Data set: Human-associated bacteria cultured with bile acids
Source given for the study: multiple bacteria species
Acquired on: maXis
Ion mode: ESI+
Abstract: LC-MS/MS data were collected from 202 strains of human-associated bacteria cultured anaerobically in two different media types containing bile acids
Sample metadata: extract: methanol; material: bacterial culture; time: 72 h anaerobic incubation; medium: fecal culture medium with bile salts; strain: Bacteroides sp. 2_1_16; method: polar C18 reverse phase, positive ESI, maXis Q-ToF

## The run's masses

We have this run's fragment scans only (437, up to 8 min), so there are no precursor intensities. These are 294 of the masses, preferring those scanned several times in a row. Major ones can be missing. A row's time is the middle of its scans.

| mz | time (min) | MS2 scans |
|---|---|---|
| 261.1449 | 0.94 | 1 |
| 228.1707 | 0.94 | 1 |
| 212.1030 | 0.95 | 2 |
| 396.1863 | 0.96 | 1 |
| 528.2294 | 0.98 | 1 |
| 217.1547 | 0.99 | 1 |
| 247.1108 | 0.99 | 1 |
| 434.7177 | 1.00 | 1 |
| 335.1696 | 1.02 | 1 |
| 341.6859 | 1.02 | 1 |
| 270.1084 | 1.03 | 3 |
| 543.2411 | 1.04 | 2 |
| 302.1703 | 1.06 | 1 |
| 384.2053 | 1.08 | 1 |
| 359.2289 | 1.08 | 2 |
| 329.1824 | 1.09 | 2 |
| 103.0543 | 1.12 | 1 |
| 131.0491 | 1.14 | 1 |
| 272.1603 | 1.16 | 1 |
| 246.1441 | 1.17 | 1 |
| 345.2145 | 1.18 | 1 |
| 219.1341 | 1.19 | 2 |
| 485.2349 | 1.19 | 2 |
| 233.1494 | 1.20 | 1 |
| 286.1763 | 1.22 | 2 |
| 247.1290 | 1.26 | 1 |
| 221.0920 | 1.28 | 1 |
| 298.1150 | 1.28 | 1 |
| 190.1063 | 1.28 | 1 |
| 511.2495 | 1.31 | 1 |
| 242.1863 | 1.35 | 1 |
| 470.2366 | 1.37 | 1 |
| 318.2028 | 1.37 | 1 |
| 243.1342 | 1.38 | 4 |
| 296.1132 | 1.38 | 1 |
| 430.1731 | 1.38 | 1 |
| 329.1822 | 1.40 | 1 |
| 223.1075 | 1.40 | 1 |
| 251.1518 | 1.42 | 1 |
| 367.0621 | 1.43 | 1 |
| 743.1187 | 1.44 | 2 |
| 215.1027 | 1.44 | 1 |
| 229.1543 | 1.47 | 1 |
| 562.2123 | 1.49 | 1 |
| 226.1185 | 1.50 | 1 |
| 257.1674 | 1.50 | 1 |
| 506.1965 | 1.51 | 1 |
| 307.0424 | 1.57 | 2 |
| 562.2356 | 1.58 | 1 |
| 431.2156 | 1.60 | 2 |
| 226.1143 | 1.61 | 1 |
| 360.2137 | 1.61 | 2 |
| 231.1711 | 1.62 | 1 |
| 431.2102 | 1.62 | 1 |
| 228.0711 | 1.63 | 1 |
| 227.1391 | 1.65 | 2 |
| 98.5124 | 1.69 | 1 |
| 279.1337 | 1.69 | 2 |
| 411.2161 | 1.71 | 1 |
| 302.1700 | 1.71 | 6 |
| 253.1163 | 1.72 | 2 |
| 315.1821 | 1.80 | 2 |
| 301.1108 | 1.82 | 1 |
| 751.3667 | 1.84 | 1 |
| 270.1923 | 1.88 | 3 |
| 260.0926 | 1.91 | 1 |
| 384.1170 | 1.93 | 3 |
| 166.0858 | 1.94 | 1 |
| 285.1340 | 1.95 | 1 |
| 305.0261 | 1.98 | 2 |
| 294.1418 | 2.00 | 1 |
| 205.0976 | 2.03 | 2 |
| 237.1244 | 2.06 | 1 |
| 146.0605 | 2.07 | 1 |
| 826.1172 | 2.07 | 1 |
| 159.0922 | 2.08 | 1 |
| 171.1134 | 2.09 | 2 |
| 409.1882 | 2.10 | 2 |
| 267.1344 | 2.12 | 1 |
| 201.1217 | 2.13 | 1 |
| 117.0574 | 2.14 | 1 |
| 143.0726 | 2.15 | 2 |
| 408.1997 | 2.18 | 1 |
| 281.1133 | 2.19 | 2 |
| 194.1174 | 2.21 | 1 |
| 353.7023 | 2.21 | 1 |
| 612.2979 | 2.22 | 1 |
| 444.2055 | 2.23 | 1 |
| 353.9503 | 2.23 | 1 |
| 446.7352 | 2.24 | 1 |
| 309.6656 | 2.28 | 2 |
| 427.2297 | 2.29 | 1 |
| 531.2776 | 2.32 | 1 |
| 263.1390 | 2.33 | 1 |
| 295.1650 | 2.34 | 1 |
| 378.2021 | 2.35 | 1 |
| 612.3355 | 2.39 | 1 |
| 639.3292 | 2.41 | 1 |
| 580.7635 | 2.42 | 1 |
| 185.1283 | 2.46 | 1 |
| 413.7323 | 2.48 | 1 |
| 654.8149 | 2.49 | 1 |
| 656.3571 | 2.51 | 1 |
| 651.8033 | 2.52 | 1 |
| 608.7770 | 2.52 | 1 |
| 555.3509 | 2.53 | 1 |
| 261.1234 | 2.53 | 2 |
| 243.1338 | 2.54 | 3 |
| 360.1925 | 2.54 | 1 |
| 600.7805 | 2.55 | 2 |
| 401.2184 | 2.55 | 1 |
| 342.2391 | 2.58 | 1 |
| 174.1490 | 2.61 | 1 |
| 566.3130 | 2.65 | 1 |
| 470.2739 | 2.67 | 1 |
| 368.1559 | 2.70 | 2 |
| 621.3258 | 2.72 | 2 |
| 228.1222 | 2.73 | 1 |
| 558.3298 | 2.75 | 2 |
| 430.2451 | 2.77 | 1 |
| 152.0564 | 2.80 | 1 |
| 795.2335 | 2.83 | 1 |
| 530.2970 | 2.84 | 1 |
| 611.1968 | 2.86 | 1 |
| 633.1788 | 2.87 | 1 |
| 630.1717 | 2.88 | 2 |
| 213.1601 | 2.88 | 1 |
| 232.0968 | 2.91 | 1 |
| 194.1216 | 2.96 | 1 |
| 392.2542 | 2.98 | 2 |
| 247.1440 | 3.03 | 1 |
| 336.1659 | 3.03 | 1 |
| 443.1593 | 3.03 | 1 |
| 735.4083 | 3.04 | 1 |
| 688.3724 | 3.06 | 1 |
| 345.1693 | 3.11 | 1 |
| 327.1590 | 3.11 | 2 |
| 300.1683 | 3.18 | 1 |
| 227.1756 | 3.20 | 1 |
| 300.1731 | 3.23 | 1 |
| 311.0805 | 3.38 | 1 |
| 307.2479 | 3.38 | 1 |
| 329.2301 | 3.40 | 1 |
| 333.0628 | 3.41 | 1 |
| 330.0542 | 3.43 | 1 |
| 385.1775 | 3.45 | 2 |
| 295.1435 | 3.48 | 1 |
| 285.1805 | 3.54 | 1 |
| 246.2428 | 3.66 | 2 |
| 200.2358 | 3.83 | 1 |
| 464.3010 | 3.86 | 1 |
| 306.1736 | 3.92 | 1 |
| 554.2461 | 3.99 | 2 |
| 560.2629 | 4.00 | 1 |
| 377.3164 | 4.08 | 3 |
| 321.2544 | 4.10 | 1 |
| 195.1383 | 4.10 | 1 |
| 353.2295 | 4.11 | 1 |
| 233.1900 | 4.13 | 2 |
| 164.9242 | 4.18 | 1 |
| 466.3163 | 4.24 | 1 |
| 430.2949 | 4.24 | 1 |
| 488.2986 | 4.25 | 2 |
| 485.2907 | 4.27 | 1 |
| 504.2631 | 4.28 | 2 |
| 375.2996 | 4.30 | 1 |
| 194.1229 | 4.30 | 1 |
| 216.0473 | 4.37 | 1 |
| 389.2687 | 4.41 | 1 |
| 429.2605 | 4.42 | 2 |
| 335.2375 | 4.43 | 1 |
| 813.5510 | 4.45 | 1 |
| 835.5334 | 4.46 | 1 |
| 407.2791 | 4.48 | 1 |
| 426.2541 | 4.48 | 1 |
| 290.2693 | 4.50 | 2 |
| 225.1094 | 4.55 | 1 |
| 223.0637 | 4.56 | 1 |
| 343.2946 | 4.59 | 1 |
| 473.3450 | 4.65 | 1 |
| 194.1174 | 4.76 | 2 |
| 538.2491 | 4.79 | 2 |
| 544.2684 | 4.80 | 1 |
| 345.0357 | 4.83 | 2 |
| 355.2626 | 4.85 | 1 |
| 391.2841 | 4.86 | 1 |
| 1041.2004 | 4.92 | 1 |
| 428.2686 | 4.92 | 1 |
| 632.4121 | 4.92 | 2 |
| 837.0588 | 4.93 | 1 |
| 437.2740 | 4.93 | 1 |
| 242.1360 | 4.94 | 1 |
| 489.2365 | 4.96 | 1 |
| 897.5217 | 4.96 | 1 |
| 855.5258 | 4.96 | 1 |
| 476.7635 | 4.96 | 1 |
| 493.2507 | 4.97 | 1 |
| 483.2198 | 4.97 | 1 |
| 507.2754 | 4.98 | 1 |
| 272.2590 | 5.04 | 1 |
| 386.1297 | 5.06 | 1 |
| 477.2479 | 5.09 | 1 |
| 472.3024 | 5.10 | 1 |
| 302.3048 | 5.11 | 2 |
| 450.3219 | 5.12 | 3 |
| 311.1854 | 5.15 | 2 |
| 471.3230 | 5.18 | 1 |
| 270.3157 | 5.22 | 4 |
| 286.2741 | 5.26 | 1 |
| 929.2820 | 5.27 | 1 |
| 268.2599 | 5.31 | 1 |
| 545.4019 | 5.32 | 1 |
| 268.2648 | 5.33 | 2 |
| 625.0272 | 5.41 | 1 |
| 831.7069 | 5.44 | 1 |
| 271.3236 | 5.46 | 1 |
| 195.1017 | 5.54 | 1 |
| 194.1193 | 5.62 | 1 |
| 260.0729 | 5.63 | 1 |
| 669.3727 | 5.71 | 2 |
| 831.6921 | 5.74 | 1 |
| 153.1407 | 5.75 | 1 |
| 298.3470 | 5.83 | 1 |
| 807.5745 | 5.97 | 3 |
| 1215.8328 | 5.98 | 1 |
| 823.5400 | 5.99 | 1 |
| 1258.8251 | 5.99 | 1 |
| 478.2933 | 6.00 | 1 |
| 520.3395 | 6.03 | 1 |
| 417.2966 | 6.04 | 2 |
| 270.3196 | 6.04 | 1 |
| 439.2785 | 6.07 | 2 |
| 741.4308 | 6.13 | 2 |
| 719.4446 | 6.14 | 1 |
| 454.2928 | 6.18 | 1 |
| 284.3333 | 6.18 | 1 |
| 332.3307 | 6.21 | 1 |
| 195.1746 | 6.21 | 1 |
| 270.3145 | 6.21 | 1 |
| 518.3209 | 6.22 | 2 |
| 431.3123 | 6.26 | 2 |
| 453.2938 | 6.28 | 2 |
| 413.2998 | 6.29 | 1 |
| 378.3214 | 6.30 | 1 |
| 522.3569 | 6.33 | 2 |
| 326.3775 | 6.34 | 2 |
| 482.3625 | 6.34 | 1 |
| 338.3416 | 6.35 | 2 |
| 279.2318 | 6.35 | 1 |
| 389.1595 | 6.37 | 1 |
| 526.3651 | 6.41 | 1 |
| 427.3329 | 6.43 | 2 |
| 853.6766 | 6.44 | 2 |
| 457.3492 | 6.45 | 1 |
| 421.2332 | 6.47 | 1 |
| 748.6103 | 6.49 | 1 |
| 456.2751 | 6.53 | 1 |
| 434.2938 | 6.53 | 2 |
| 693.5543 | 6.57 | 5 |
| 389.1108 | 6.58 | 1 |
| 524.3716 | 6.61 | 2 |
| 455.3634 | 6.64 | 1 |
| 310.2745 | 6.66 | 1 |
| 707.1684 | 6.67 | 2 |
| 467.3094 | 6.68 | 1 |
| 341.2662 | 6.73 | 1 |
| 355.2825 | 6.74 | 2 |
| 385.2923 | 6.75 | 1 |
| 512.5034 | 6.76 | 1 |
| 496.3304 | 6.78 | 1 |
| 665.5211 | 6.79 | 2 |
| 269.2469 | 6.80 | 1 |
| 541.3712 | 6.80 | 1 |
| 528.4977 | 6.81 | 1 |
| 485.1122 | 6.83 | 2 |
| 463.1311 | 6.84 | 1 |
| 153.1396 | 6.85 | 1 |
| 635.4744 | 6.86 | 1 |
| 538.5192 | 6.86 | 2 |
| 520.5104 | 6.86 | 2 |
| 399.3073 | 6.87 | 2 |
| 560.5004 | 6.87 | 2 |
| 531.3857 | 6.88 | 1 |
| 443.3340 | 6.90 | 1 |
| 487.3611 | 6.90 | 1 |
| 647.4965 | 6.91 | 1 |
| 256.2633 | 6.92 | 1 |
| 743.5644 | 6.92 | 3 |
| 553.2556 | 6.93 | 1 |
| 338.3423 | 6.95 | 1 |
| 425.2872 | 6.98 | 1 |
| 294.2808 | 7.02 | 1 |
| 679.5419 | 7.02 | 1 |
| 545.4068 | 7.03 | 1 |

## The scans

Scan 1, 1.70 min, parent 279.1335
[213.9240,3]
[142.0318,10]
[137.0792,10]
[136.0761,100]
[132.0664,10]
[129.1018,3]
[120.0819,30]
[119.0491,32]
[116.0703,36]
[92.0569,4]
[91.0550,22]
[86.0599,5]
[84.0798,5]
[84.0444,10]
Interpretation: Tentatively tyrosyl-proline, NC(Cc1ccc(O)cc1)C(=O)N1CCCC1C(=O)O or a related isomer (C14H18N2O4, [M+H]+). Likely class: Carboxylic acids and derivatives.
Assigned peaks:
- 136.0761: C8H10NO+
- 132.0664: C5H10NO3+
- 119.0491: C8H7O+
- 116.0703: C5H10NO2+
- 91.0550: C7H7+
- 86.0599: C4H8NO+
- 84.0444: C4H6NO+

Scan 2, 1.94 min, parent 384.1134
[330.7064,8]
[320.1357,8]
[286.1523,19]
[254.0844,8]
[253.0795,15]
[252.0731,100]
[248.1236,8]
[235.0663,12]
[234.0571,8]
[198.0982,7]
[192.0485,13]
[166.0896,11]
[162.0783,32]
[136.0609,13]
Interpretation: Likely S-N6-succinyladenosine, O=C(O)CC(Nc1ncnc2c1ncn2C1OC(CO)C(O)C1O)C(=O)O or a close isomer (C14H17N5O8, [M+H]+).
Assigned peaks:
- 252.0731: C9H10N5O4+
- 235.0663: C6H11N4O6+
- 162.0783: C7H8N5+
Chance of each structure for C14H17N5O8 [M+H]+:
- S-N6-succinyladenosine, O=C(O)CC(Nc1ncnc2c1ncn2C1OC(CO)C(O)C1O)C(=O)O, p=0.47
- none of these, p=0.53

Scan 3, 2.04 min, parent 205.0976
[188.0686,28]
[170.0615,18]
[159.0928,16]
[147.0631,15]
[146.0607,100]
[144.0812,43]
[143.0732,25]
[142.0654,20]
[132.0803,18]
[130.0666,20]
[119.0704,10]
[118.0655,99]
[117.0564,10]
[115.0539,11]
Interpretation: Level 2: Tryptophan | C11H12N2O2 | [M+H]+ | NC(Cc1c[nH]c2ccccc12)C(=O)O.
Assigned peaks:
- 146.0607: C9H8NO+ (loss of C2H5NO)
- 144.0812: C10H10N+ (loss of CH3NO2)
- 143.0732: C10H9N+•
- 142.0654: C10H8N+ (loss of CH5NO2)
- 132.0803: C9H10N+ (*Cc1c[nH]c2ccccc12)
- 118.0655: C8H8N+ (*c1c[nH]c2ccccc12)
- 117.0564: C8H7N+•
- 115.0539: C9H7+ (loss of C2H6N2O2)

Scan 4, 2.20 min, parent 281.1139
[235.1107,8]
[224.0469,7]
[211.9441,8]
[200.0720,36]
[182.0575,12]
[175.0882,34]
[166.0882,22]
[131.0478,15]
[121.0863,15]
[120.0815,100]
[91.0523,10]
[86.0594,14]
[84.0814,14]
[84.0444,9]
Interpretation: Tentatively Asp-Phe, NC(CC(=O)O)C(=O)NC(Cc1ccccc1)C(=O)O or a related isomer (C13H16N2O5, [M+H]+).
Assigned peaks:
- 182.0575: C9H10O4+•
- 120.0815: C8H10N+
- 86.0594: C4H8NO+
- 84.0814: C5H10N+
- 84.0444: C4H6NO+

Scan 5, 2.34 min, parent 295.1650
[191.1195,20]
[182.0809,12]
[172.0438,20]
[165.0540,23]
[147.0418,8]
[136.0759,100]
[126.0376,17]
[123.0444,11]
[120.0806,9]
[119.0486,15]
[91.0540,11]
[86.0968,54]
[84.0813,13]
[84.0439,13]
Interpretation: Tentatively H-Leu-Tyr-OH, CC(C)CC(N)C(=O)NC(Cc1ccc(O)cc1)C(=O)O or a related isomer (C15H22N2O4, [M+H]+). Likely class: Carboxylic acids and derivatives.
Assigned peaks:
- 182.0809: C9H12NO3+
- 165.0540: C9H9O3+
- 136.0759: C8H10NO+
- 123.0444: C7H7O2+
- 120.0806: C8H10N+
- 119.0486: C8H7O+
- 91.0540: C7H7+
- 86.0968: C5H12N+
- 84.0813: C5H10N+
- 84.0439: C4H6NO+

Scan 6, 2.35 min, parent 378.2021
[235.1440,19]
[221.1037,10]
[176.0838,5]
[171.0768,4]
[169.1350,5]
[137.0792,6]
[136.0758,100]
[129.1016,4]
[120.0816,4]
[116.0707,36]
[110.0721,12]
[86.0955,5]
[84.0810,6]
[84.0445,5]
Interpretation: Likely Tyr-Val-Pro, CC(C)C(NC(=O)C(N)Cc1ccc(O)cc1)C(=O)N1CCCC1C(=O)O or a close isomer (C19H27N3O5, [M+H]+).
Assigned peaks:
- 235.1440: C13H19N2O2+
- 221.1037: C12H15NO3+•
- 171.0768: C7H11N2O3+
- 136.0758: C8H10NO+
- 129.1016: C6H13N2O+
- 120.0816: C8H10N+
- 116.0707: C5H10NO2+
- 110.0721: C5H8N3+
- 86.0955: C5H12N+
- 84.0810: C5H10N+
- 84.0445: C4H6NO+

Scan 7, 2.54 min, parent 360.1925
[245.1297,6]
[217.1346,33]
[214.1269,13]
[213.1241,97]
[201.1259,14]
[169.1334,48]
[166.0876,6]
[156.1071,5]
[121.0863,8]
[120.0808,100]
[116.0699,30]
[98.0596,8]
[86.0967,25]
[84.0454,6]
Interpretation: Tentatively Pro-Phe-Pro, O=C(NC(Cc1ccccc1)C(=O)N1CCCC1C(=O)O)C1CCCN1 or a related isomer (C19H25N3O4, [M+H]+). This scan alone may not settle the call.
Assigned peaks:
- 245.1297: C14H17N2O2+
- 217.1346: C13H17N2O+
- 213.1241: C10H17N2O3+
- 201.1259: C12H15N3+•
- 169.1334: C9H17N2O+
- 120.0808: C8H10N+
- 116.0699: C5H10NO2+
- 98.0596: C5H8NO+
- 86.0967: C5H12N+
- 84.0454: C4H6NO+
Chance of each structure for C19H25N3O4 [M+H]+:
- Pro-Phe-Pro, O=C(NC(Cc1ccccc1)C(=O)N1CCCC1C(=O)O)C1CCCN1, p=0.36
- none of these, p=0.64

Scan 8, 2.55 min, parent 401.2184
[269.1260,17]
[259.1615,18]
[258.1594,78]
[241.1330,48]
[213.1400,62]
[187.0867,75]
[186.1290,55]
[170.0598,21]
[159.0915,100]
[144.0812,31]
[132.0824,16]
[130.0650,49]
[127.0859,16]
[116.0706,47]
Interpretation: Likely CC(C)C(NC(=O)C(N)Cc1c[nH]c2ccccc12)C(=O)N1CCCC1C(=O)O or a close isomer (C21H28N4O4, [M+H]+). Likely class: Carboxylic acids and derivatives.
Assigned peaks:
- 269.1260: C11H17N4O4+
- 258.1594: C15H20N3O+
- 241.1330: C15H17N2O+
- 187.0867: C11H11N2O+
- 170.0598: C11H8NO+
- 159.0915: C10H11N2+
- 144.0812: C10H10N+
- 130.0650: C9H8N+
- 127.0859: C6H11N2O+
- 116.0706: C5H10NO2+

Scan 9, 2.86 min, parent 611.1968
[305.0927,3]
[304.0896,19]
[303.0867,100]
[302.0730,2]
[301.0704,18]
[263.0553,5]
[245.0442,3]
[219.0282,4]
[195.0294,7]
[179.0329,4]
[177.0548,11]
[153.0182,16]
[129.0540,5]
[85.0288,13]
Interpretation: Level 2: Hesperidin | C28H34O15 | [M+H]+ | COc1ccc(C2CC(=O)c3c(O)cc(OC4OC(COC5OC(C)C(O)C(O)C5O)C(O)C(O)C4O)cc3O2)cc1O The isomer Neohesperidin (COc1ccc(C2CC(=O)c3c(O)cc(OC4OC(CO)C(O)C(O)C4OC4OC(C)C(O)C(O)C4O)cc3O2)cc1O) fits about as well.
Assigned peaks:
- 303.0867: C16H15O6+
- 301.0704: C16H13O6+
- 263.0553: C13H11O6+
- 245.0442: C13H9O5+
- 219.0282: C11H7O5+
- 195.0294: C9H7O5+
- 179.0329: C9H7O4+
- 177.0548: C10H9O3+
- 153.0182: C7H5O4+
- 129.0540: C6H9O3+
- 85.0288: C4H5O2+

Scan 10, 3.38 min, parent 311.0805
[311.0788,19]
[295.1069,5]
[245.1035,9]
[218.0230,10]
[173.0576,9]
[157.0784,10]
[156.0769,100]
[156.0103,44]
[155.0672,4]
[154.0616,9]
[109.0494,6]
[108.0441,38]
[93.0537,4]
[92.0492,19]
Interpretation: Likely Sulfadimethoxine, COc1cc(NS(=O)(=O)c2ccc(N)cc2)nc(OC)n1 (C12H14N4O4S, [M+H]+). Likely class: Benzene and substituted derivatives.
Assigned peaks:
- 311.0788: C12H15N4O4S+ (precursor)
- 245.1035: C12H13N4O2+ (loss of H2O2S)
- 218.0230: C6H8N3O4S+ (*S(=O)(=O)Nc1cc(OC)nc(OC)n1)
- 156.0769: C6H10N3O2+ (*Nc1cc(OC)nc(OC)n1)
- 156.0103: C4H4N4OS+•
- 154.0616: C6H8N3O2+ (*Nc1cc(OC)nc(OC)n1)
- 108.0441: C6H6NO+
- 92.0492: C6H6N+ (*c1ccc(N)cc1)
Chance of each structure for C12H14N4O4S [M+H]+:
- Sulfadimethoxine, COc1cc(NS(=O)(=O)c2ccc(N)cc2)nc(OC)n1, p=0.77
- sulphamoprine, COc1cc(OC)nc(NS(=O)(=O)c2ccc(N)cc2)n1, p=0.09
- Sulfadoxine, COc1ncnc(NS(=O)(=O)c2ccc(N)cc2)c1OC, p=0.05
- none of these, p=0.09

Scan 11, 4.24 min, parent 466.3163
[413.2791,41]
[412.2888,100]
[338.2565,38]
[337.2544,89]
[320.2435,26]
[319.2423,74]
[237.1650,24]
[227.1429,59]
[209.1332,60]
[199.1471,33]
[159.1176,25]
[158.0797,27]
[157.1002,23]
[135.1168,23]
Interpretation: Likely glycocholic acid, CC(CCC(=O)NCC(=O)O)C1CCC2C3C(O)CC4CC(O)CCC4(C)C3CC(O)C12C (C26H43NO6, [M+H]+).
Assigned peaks:
- 413.2791: C22H39NO6+•
- 337.2544: C24H33O+
- 319.2423: C24H31+
- 237.1650: C18H21+
- 227.1429: C16H19O+
- 209.1332: C16H17+
- 199.1471: C15H19+
- 159.1176: C12H15+
- 157.1002: C12H13+
- 135.1168: C10H15+
Chance of each structure for C26H43NO6 [M+H]+:
- glycocholic acid, CC(CCC(=O)NCC(=O)O)C1CCC2C3C(O)CC4CC(O)CCC4(C)C3CC(O)C12C, p=0.83
- none of these, p=0.17

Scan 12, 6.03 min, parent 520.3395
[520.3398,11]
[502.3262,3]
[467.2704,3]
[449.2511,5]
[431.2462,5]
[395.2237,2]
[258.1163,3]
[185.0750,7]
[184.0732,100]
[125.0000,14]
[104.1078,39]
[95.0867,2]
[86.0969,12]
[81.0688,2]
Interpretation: LPC 18:2, C26H50NO7P, [M+H]+; lysophosphatidylcholine by its class-specific fragments.
Assigned peaks:
- 520.3398: C26H51NO7P+ (precursor)
- 184.0732: C5H15NO4P+
- 125.0000: C2H6O4P+
- 104.1078: C5H14NO+
- 86.0969: C5H12N+

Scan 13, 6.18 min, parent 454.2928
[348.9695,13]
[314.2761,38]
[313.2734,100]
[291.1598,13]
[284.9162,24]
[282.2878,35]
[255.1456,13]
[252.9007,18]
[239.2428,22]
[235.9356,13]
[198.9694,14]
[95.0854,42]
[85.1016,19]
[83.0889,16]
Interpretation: [M+H]+ of LPE 16:0, C21H44NO7P (rule-based lipid annotation).
Assigned peaks:
- 313.2734: C19H37O3+
- 95.0854: C7H11+
- 85.1016: C6H13+

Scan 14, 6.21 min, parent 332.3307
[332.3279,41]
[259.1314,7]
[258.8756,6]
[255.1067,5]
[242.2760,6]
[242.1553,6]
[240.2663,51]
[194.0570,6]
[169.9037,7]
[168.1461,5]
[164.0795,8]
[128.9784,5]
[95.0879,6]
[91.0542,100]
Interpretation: Tentatively Benzyl-dimethyl-tetradecylammonium, CCCCCCCCCCCCCC[N+](C)(C)Cc1ccccc1 or a related isomer (C23H42N, [M]+). Likely class: Benzene and substituted derivatives. This scan alone may not settle the call.
Assigned peaks:
- 332.3279: C23H42N+ (precursor)
- 91.0542: C7H7+

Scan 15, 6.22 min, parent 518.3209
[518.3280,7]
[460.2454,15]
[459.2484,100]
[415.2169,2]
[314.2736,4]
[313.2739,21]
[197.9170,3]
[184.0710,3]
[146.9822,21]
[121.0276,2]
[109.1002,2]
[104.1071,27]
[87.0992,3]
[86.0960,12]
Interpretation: Tentative: LPC 16:0 (C24H50NO7P, [M+Na]+). Compound class: lysophosphatidylcholine.
Assigned peaks:
- 459.2484: C21H41NaO7P+ (loss of C3H9N)
- 313.2739: C19H37O3+
- 146.9822: C2H5NaO4P+
- 109.1002: C8H13+
- 104.1071: C5H14NO+
- 86.0960: C5H12N+

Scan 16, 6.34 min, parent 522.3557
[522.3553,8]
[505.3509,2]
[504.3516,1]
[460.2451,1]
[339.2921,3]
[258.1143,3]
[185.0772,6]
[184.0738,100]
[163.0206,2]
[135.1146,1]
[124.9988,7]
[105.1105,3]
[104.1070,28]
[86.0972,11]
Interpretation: LPC 18:1, C26H52NO7P, [M+H]+; lysophosphatidylcholine by its class-specific fragments. The chain is known only by its carbons and double bonds.
Assigned peaks:
- 522.3553: C26H53NO7P+ (precursor)
- 184.0738: C5H15NO4P+
- 124.9988: C2H6O4P+
- 104.1070: C5H14NO+
- 86.0972: C5H12N+

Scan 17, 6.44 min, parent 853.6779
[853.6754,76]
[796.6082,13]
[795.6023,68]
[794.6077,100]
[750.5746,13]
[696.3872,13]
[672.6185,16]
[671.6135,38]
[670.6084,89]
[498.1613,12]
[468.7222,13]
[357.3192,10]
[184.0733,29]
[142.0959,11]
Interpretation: Likely the lipid SM 42:1;O3 (C47H95N2O7P, [M+Na]+).
Assigned peaks:
- 853.6754: C47H95N2NaO7P+ (precursor)
- 795.6023: C43H85N2NaO7P+ (loss of C4H10)
- 794.6077: C44H86NNaO7P+ (loss of C3H9N)
- 750.5746: C42H82NNaO6P+

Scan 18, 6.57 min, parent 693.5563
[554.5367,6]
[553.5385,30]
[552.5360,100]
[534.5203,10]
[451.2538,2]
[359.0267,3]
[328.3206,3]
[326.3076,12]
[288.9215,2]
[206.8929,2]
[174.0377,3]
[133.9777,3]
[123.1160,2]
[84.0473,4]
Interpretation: Tentatively the lipid PE-Cer 35:0;O3 (C37H77N2O7P, [M+H]+). This scan alone may not settle the call.
Assigned peaks:
- 552.5360: C35H70NO3+

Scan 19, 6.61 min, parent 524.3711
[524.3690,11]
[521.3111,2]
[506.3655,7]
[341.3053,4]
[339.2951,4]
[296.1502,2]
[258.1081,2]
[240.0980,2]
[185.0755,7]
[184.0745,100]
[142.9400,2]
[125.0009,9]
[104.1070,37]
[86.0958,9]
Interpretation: Fragments are those of a lysophosphatidylcholine. Mass fits LPC 18:0, C26H54NO7P, as [M+H]+.
Assigned peaks:
- 524.3690: C26H55NO7P+ (precursor)
- 341.3053: C21H41O3+
- 104.1070: C5H14NO+
- 86.0958: C5H12N+

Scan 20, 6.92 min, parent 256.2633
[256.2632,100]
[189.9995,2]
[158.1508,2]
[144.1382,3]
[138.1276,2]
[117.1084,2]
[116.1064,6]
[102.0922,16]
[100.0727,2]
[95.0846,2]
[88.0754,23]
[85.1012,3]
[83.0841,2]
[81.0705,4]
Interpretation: Likely Palmitamide, CCCCCCCCCCCCCCCC(N)=O or a close isomer (C16H33NO, [M+H]+). Likely class: Fatty Acyls.
Assigned peaks:
- 256.2632: C16H34NO+ (precursor)
- 144.1382: C8H18NO+
- 138.1276: C9H16N+
- 116.1064: C6H14NO+
- 102.0922: C5H12NO+
- 95.0846: C7H11+
- 88.0754: C4H10NO+
- 85.1012: C6H13+
- 81.0705: C6H9+

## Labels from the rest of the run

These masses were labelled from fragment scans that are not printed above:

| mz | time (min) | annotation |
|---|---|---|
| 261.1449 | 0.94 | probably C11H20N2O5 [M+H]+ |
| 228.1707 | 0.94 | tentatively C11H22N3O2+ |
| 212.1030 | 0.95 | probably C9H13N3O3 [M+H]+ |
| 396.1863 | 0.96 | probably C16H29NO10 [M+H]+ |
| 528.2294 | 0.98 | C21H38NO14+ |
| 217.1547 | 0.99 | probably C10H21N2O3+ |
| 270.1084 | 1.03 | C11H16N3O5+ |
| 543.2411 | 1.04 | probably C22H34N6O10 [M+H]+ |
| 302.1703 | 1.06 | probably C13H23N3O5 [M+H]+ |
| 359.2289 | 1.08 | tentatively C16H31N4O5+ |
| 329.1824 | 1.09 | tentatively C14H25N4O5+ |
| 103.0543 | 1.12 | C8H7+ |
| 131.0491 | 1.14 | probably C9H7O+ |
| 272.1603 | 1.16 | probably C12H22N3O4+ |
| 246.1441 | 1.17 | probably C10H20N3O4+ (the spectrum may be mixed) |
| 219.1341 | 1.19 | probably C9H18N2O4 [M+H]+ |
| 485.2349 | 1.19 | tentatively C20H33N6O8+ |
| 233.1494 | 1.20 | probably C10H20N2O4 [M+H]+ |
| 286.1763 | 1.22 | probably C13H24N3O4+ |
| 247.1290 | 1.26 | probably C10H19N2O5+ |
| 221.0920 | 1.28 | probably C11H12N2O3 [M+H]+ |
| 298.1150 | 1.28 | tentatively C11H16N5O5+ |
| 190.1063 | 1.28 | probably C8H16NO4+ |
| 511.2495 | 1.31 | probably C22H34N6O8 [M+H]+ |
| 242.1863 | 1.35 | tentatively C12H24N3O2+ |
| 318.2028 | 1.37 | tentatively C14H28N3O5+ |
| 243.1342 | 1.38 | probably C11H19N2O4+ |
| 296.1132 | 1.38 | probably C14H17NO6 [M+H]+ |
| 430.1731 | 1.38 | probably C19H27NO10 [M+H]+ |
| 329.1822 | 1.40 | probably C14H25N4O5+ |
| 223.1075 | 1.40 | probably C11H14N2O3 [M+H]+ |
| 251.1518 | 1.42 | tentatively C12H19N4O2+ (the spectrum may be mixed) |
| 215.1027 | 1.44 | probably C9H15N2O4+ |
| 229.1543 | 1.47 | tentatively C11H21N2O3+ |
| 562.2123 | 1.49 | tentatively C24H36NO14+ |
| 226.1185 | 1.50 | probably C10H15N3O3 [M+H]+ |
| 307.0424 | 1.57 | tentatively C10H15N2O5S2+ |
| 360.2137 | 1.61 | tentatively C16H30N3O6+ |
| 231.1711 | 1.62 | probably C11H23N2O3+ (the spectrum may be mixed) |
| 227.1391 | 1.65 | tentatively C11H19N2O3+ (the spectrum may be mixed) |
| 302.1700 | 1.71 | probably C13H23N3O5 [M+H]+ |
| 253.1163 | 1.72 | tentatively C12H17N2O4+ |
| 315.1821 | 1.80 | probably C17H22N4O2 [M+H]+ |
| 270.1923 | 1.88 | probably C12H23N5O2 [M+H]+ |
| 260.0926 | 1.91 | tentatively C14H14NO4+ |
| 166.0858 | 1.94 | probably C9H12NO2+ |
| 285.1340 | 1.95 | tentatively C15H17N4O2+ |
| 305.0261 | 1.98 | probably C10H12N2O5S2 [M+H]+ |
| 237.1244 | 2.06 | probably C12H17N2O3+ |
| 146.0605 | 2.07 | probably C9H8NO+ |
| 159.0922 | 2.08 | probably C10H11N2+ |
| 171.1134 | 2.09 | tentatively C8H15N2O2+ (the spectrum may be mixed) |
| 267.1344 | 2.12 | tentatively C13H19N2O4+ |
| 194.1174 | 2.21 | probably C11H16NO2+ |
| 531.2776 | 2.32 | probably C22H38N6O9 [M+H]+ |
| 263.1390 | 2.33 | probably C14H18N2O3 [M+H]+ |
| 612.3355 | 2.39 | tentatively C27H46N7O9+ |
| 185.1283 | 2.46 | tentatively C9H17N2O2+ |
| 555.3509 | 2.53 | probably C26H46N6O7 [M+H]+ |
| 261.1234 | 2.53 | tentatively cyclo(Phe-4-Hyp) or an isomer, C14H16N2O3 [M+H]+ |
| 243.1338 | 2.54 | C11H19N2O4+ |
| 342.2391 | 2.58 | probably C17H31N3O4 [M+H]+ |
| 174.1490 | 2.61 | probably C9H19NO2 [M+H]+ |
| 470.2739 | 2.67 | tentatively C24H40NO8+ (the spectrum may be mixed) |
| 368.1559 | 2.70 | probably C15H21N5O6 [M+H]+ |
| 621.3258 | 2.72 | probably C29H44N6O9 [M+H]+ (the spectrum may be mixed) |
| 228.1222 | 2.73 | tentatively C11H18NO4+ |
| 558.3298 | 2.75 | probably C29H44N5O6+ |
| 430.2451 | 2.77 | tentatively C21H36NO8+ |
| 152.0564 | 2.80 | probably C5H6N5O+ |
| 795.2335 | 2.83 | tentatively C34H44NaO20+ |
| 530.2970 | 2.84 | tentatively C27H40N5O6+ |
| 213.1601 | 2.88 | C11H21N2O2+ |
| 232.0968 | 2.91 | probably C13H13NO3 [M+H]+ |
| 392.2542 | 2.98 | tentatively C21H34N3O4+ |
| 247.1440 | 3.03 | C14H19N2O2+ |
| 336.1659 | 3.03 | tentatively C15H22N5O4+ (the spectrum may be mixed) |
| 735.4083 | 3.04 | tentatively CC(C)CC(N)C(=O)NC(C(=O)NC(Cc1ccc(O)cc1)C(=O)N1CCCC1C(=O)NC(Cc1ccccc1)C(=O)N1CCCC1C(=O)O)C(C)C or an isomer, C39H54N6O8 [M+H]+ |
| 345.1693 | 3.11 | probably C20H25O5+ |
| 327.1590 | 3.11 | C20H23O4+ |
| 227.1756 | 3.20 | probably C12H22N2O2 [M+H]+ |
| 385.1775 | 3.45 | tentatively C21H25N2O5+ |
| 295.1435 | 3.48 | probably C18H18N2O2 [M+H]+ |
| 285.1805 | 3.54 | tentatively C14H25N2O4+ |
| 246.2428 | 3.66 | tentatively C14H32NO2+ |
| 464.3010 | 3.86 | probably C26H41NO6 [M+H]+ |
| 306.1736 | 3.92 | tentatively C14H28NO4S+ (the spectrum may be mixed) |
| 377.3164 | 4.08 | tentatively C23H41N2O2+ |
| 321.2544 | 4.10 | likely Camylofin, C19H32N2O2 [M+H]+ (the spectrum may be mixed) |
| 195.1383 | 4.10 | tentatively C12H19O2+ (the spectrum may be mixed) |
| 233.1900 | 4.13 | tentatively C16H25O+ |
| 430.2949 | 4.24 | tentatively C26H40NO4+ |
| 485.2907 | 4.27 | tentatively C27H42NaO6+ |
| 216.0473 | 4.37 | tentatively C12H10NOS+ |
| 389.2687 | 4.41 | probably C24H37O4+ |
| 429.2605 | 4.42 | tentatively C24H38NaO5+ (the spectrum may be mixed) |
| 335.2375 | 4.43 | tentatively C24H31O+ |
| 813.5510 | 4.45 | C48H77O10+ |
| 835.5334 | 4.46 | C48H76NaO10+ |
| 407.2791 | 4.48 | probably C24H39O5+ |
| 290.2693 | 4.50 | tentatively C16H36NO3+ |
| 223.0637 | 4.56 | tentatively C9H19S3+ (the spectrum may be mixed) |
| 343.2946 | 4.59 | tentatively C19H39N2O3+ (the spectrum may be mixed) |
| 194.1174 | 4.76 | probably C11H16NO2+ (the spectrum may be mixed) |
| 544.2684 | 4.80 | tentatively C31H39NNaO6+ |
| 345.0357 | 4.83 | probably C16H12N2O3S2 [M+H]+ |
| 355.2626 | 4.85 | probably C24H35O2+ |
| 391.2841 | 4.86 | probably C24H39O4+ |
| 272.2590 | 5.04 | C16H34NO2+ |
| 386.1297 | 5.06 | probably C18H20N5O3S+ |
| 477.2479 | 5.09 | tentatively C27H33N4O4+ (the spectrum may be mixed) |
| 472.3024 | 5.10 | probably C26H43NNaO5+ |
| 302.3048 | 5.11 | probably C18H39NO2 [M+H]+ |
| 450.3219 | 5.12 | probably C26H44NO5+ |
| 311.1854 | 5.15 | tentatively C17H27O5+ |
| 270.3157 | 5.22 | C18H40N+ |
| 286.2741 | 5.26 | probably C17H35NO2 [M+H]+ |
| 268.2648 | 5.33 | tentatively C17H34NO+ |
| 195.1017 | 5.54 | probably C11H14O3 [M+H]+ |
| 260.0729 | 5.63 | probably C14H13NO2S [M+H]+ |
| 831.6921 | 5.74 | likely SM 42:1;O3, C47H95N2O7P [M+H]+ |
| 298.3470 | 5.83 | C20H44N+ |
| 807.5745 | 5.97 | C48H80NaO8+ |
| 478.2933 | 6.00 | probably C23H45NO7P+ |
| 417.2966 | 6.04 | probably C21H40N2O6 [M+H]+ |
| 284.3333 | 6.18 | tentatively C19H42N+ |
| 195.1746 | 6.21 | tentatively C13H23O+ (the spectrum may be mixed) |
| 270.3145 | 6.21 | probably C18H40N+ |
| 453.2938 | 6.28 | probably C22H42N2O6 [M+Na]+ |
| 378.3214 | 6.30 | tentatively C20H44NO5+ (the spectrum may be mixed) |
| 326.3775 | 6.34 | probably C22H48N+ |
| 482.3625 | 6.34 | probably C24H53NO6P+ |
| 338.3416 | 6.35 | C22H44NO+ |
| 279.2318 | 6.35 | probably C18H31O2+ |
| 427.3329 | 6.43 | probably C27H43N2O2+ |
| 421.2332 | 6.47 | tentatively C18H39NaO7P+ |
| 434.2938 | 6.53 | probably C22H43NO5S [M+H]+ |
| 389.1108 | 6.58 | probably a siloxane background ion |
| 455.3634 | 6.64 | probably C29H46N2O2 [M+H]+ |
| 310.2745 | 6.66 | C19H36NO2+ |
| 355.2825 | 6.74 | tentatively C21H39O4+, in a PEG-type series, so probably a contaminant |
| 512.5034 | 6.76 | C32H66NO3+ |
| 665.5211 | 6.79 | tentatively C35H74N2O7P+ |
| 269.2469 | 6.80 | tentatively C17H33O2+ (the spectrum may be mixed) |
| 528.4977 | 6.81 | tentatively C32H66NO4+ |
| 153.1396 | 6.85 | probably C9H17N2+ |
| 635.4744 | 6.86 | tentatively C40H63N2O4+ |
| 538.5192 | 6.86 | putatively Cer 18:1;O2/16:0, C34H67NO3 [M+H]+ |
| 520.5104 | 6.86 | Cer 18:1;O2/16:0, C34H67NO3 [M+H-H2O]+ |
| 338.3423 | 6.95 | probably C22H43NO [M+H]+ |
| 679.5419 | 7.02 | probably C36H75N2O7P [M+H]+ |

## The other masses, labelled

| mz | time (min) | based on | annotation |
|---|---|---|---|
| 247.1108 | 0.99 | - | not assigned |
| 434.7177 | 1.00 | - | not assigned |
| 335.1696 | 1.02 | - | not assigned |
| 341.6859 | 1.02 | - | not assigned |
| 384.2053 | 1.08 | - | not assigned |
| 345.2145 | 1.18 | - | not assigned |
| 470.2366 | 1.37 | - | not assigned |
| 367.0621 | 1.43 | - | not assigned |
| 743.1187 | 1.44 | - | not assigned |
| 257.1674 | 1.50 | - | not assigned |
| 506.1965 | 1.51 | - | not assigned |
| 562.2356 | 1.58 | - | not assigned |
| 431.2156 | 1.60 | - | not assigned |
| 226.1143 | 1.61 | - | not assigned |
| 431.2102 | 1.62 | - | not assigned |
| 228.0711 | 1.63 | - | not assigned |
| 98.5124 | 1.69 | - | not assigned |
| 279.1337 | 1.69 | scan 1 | tentatively tyrosyl-proline or an isomer, C14H18N2O4 [M+H]+ |
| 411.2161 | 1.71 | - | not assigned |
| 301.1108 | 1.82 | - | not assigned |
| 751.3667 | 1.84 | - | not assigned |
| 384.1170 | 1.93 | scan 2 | likely S-N6-succinyladenosine or an isomer, C14H17N5O8 [M+H]+ |
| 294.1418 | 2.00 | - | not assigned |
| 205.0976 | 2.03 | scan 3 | putatively Tryptophan, C11H12N2O2 [M+H]+ |
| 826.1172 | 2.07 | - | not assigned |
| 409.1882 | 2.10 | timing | probably [2M+H]+ of the molecule that gives 205.0976 (putatively Tryptophan) |
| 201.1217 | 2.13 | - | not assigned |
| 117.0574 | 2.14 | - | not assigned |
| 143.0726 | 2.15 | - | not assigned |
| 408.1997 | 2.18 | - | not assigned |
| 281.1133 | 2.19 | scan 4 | tentatively Asp-Phe or an isomer, C13H16N2O5 [M+H]+ |
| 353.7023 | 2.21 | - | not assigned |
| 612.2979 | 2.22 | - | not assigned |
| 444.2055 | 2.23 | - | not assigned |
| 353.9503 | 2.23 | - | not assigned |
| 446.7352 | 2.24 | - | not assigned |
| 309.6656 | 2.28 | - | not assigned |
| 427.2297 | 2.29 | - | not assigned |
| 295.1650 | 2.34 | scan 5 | tentatively H-Leu-Tyr-OH or an isomer, C15H22N2O4 [M+H]+ |
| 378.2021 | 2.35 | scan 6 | likely Tyr-Val-Pro or an isomer, C19H27N3O5 [M+H]+ |
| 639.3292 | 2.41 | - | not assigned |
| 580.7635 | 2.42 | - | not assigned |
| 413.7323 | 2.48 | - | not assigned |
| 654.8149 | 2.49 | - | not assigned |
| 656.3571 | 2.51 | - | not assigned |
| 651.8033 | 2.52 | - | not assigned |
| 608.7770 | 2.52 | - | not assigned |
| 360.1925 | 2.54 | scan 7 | tentatively Pro-Phe-Pro or an isomer, C19H25N3O4 [M+H]+ |
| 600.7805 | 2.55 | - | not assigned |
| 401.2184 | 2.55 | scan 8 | likely CC(C)C(NC(=O)C(N)Cc1c[nH]c2ccccc12)C(=O)N1CCCC1C(=O)O or an isomer, C21H28N4O4 [M+H]+ |
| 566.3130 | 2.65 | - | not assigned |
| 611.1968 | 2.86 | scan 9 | putatively Hesperidin or an isomer, C28H34O15 [M+H]+ |
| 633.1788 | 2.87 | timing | probably [M+Na]+ of the molecule that gives 611.1968 (putatively Hesperidin or an isomer) |
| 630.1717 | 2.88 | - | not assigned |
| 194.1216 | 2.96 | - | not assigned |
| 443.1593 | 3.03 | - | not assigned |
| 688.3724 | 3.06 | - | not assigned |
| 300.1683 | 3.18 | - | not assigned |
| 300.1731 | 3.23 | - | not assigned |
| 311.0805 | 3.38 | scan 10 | likely Sulfadimethoxine, C12H14N4O4S [M+H]+, often an added standard |
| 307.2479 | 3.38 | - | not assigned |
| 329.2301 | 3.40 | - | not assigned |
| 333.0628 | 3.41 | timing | probably [M+Na]+ of the molecule that gives 311.0805 (likely Sulfadimethoxine), often an added standard |
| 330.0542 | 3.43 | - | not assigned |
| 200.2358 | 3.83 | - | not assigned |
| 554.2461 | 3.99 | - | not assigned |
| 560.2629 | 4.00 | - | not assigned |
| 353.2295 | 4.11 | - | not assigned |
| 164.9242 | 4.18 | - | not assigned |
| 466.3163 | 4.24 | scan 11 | likely glycocholic acid, C26H43NO6 [M+H]+ |
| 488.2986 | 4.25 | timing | probably [M+Na]+ of the molecule that gives 466.3163 (likely glycocholic acid) |
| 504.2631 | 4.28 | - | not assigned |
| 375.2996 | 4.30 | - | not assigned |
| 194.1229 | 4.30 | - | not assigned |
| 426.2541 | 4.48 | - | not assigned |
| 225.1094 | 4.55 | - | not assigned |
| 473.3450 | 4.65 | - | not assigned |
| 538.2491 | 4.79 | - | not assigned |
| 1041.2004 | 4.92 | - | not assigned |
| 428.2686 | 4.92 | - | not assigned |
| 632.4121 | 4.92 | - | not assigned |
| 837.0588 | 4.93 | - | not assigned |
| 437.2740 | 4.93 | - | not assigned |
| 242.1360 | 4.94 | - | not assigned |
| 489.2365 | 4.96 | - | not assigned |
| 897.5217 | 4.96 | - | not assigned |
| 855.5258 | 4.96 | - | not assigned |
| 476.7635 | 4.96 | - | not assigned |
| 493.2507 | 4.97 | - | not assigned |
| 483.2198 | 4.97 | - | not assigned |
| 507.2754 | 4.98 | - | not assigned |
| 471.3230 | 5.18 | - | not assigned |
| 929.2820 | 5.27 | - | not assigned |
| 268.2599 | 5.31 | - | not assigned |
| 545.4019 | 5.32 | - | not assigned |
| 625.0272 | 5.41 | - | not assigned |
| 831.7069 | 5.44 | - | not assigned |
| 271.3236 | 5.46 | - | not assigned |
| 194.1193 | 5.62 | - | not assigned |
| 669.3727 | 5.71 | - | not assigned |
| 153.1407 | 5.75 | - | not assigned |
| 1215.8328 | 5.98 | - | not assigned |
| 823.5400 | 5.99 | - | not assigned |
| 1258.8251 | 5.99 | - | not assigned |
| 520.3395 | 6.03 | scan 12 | LPC 18:2, C26H50NO7P [M+H]+ |
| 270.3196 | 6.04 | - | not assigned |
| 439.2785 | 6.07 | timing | probably [M+Na]+ of the molecule that gives 417.2966 (C21H40N2O6) |
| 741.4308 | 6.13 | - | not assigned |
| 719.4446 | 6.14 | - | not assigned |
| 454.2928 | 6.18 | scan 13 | LPE 16:0, C21H44NO7P [M+H]+ |
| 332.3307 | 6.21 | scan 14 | tentatively Benzyl-dimethyl-tetradecylammonium or an isomer, C23H42N [M]+, usually a lab contaminant |
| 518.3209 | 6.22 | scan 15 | tentatively LPC 16:0 or an isomer, C24H50NO7P [M+Na]+ |
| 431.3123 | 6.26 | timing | probably [M+H]+ of the molecule that gives 453.2938 (C22H42N2O6) |
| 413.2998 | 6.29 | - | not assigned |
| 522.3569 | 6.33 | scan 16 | LPC 18:1, C26H52NO7P [M+H]+ |
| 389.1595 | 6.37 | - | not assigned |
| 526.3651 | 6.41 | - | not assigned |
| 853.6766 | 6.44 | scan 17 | likely SM 42:1;O3, C47H95N2O7P [M+Na]+ |
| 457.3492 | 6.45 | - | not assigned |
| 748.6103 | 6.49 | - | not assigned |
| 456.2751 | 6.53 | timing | probably [M+Na]+ of the molecule that gives 434.2938 (C22H43NO5S) |
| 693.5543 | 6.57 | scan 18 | tentatively PE-Cer 35:0;O3, C37H77N2O7P [M+H]+ |
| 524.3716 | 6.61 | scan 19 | LPC 18:0, C26H54NO7P [M+H]+ |
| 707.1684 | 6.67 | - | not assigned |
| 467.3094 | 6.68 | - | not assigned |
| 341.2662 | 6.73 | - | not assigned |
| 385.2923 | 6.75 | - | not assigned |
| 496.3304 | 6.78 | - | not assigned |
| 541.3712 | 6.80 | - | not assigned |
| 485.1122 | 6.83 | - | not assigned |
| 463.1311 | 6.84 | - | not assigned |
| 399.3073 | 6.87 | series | likely an ethoxylated polymer, one of a series 44.026 Da apart in neutral mass |
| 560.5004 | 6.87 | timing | probably [M+Na]+ of the molecule that gives 538.5192 (putatively Cer 18:1;O2/16:0) |
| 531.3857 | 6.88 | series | likely an ethoxylated polymer, one of a series 44.026 Da apart in neutral mass |
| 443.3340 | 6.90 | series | likely an ethoxylated polymer, one of a series 44.026 Da apart in neutral mass |
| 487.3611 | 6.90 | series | likely an ethoxylated polymer, one of a series 44.026 Da apart in neutral mass |
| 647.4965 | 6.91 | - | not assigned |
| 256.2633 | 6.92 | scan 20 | likely Palmitamide or an isomer, C16H33NO [M+H]+, usually a lab contaminant |
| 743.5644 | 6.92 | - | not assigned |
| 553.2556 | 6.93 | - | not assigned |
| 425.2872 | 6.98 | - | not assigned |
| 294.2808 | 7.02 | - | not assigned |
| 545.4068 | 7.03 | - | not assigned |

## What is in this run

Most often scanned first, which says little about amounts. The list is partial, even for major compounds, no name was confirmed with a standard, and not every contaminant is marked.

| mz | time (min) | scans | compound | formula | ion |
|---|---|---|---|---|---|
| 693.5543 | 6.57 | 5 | tentatively PE-Cer 35:0;O3 | C37H77N2O7P | [M+H]+ |
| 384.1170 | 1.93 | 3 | likely S-N6-succinyladenosine or an isomer | C14H17N5O8 | [M+H]+ |
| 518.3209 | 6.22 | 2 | tentatively LPC 16:0 or an isomer | C24H50NO7P | [M+Na]+ |
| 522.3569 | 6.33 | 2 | LPC 18:1 | C26H52NO7P | [M+H]+ |
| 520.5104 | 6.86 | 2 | Cer 18:1;O2/16:0 | C34H67NO3 | [M+H-H2O]+ |
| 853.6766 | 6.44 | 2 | likely SM 42:1;O3 | C47H95N2O7P | [M+Na]+ |
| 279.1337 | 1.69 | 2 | tentatively tyrosyl-proline or an isomer | C14H18N2O4 | [M+H]+ |
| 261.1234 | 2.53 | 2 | tentatively cyclo(Phe-4-Hyp) or an isomer | C14H16N2O3 | [M+H]+ |
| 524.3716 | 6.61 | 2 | LPC 18:0 | C26H54NO7P | [M+H]+ |
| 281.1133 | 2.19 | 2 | tentatively Asp-Phe or an isomer | C13H16N2O5 | [M+H]+ |
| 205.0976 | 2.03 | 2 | putatively Tryptophan | C11H12N2O2 | [M+H]+ |
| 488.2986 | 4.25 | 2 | likely glycocholic acid | C26H43NO6 | probably [M+Na]+ |
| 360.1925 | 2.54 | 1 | tentatively Pro-Phe-Pro or an isomer | C19H25N3O4 | [M+H]+ |
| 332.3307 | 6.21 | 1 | tentatively Benzyl-dimethyl-tetradecylammonium or an isomer, usually a lab contaminant | C23H42N | [M]+ |
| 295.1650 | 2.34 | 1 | tentatively H-Leu-Tyr-OH or an isomer | C15H22N2O4 | [M+H]+ |
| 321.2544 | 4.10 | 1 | likely Camylofin (the spectrum may be mixed) | C19H32N2O2 | [M+H]+ |
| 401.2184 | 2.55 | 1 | likely CC(C)C(NC(=O)C(N)Cc1c[nH]c2ccccc12)C(=O)N1CCCC1C(=O)O or an isomer | C21H28N4O4 | [M+H]+ |
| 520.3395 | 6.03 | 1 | LPC 18:2 | C26H50NO7P | [M+H]+ |
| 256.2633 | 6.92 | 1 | likely Palmitamide or an isomer, usually a lab contaminant | C16H33NO | [M+H]+ |
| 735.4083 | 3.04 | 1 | tentatively CC(C)CC(N)C(=O)NC(C(=O)NC(Cc1ccc(O)cc1)C(=O)N1CCCC1C(=O)NC(Cc1ccccc1)C(=O)N1CCCC1C(=O)O)C(C)C or an isomer | C39H54N6O8 | [M+H]+ |
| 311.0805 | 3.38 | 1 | likely Sulfadimethoxine, often an added standard | C12H14N4O4S | [M+H]+ |
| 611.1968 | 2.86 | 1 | putatively Hesperidin or an isomer | C28H34O15 | [M+H]+ |
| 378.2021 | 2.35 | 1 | likely Tyr-Val-Pro or an isomer | C19H27N3O5 | [M+H]+ |
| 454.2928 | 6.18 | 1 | LPE 16:0 | C21H44NO7P | [M+H]+ |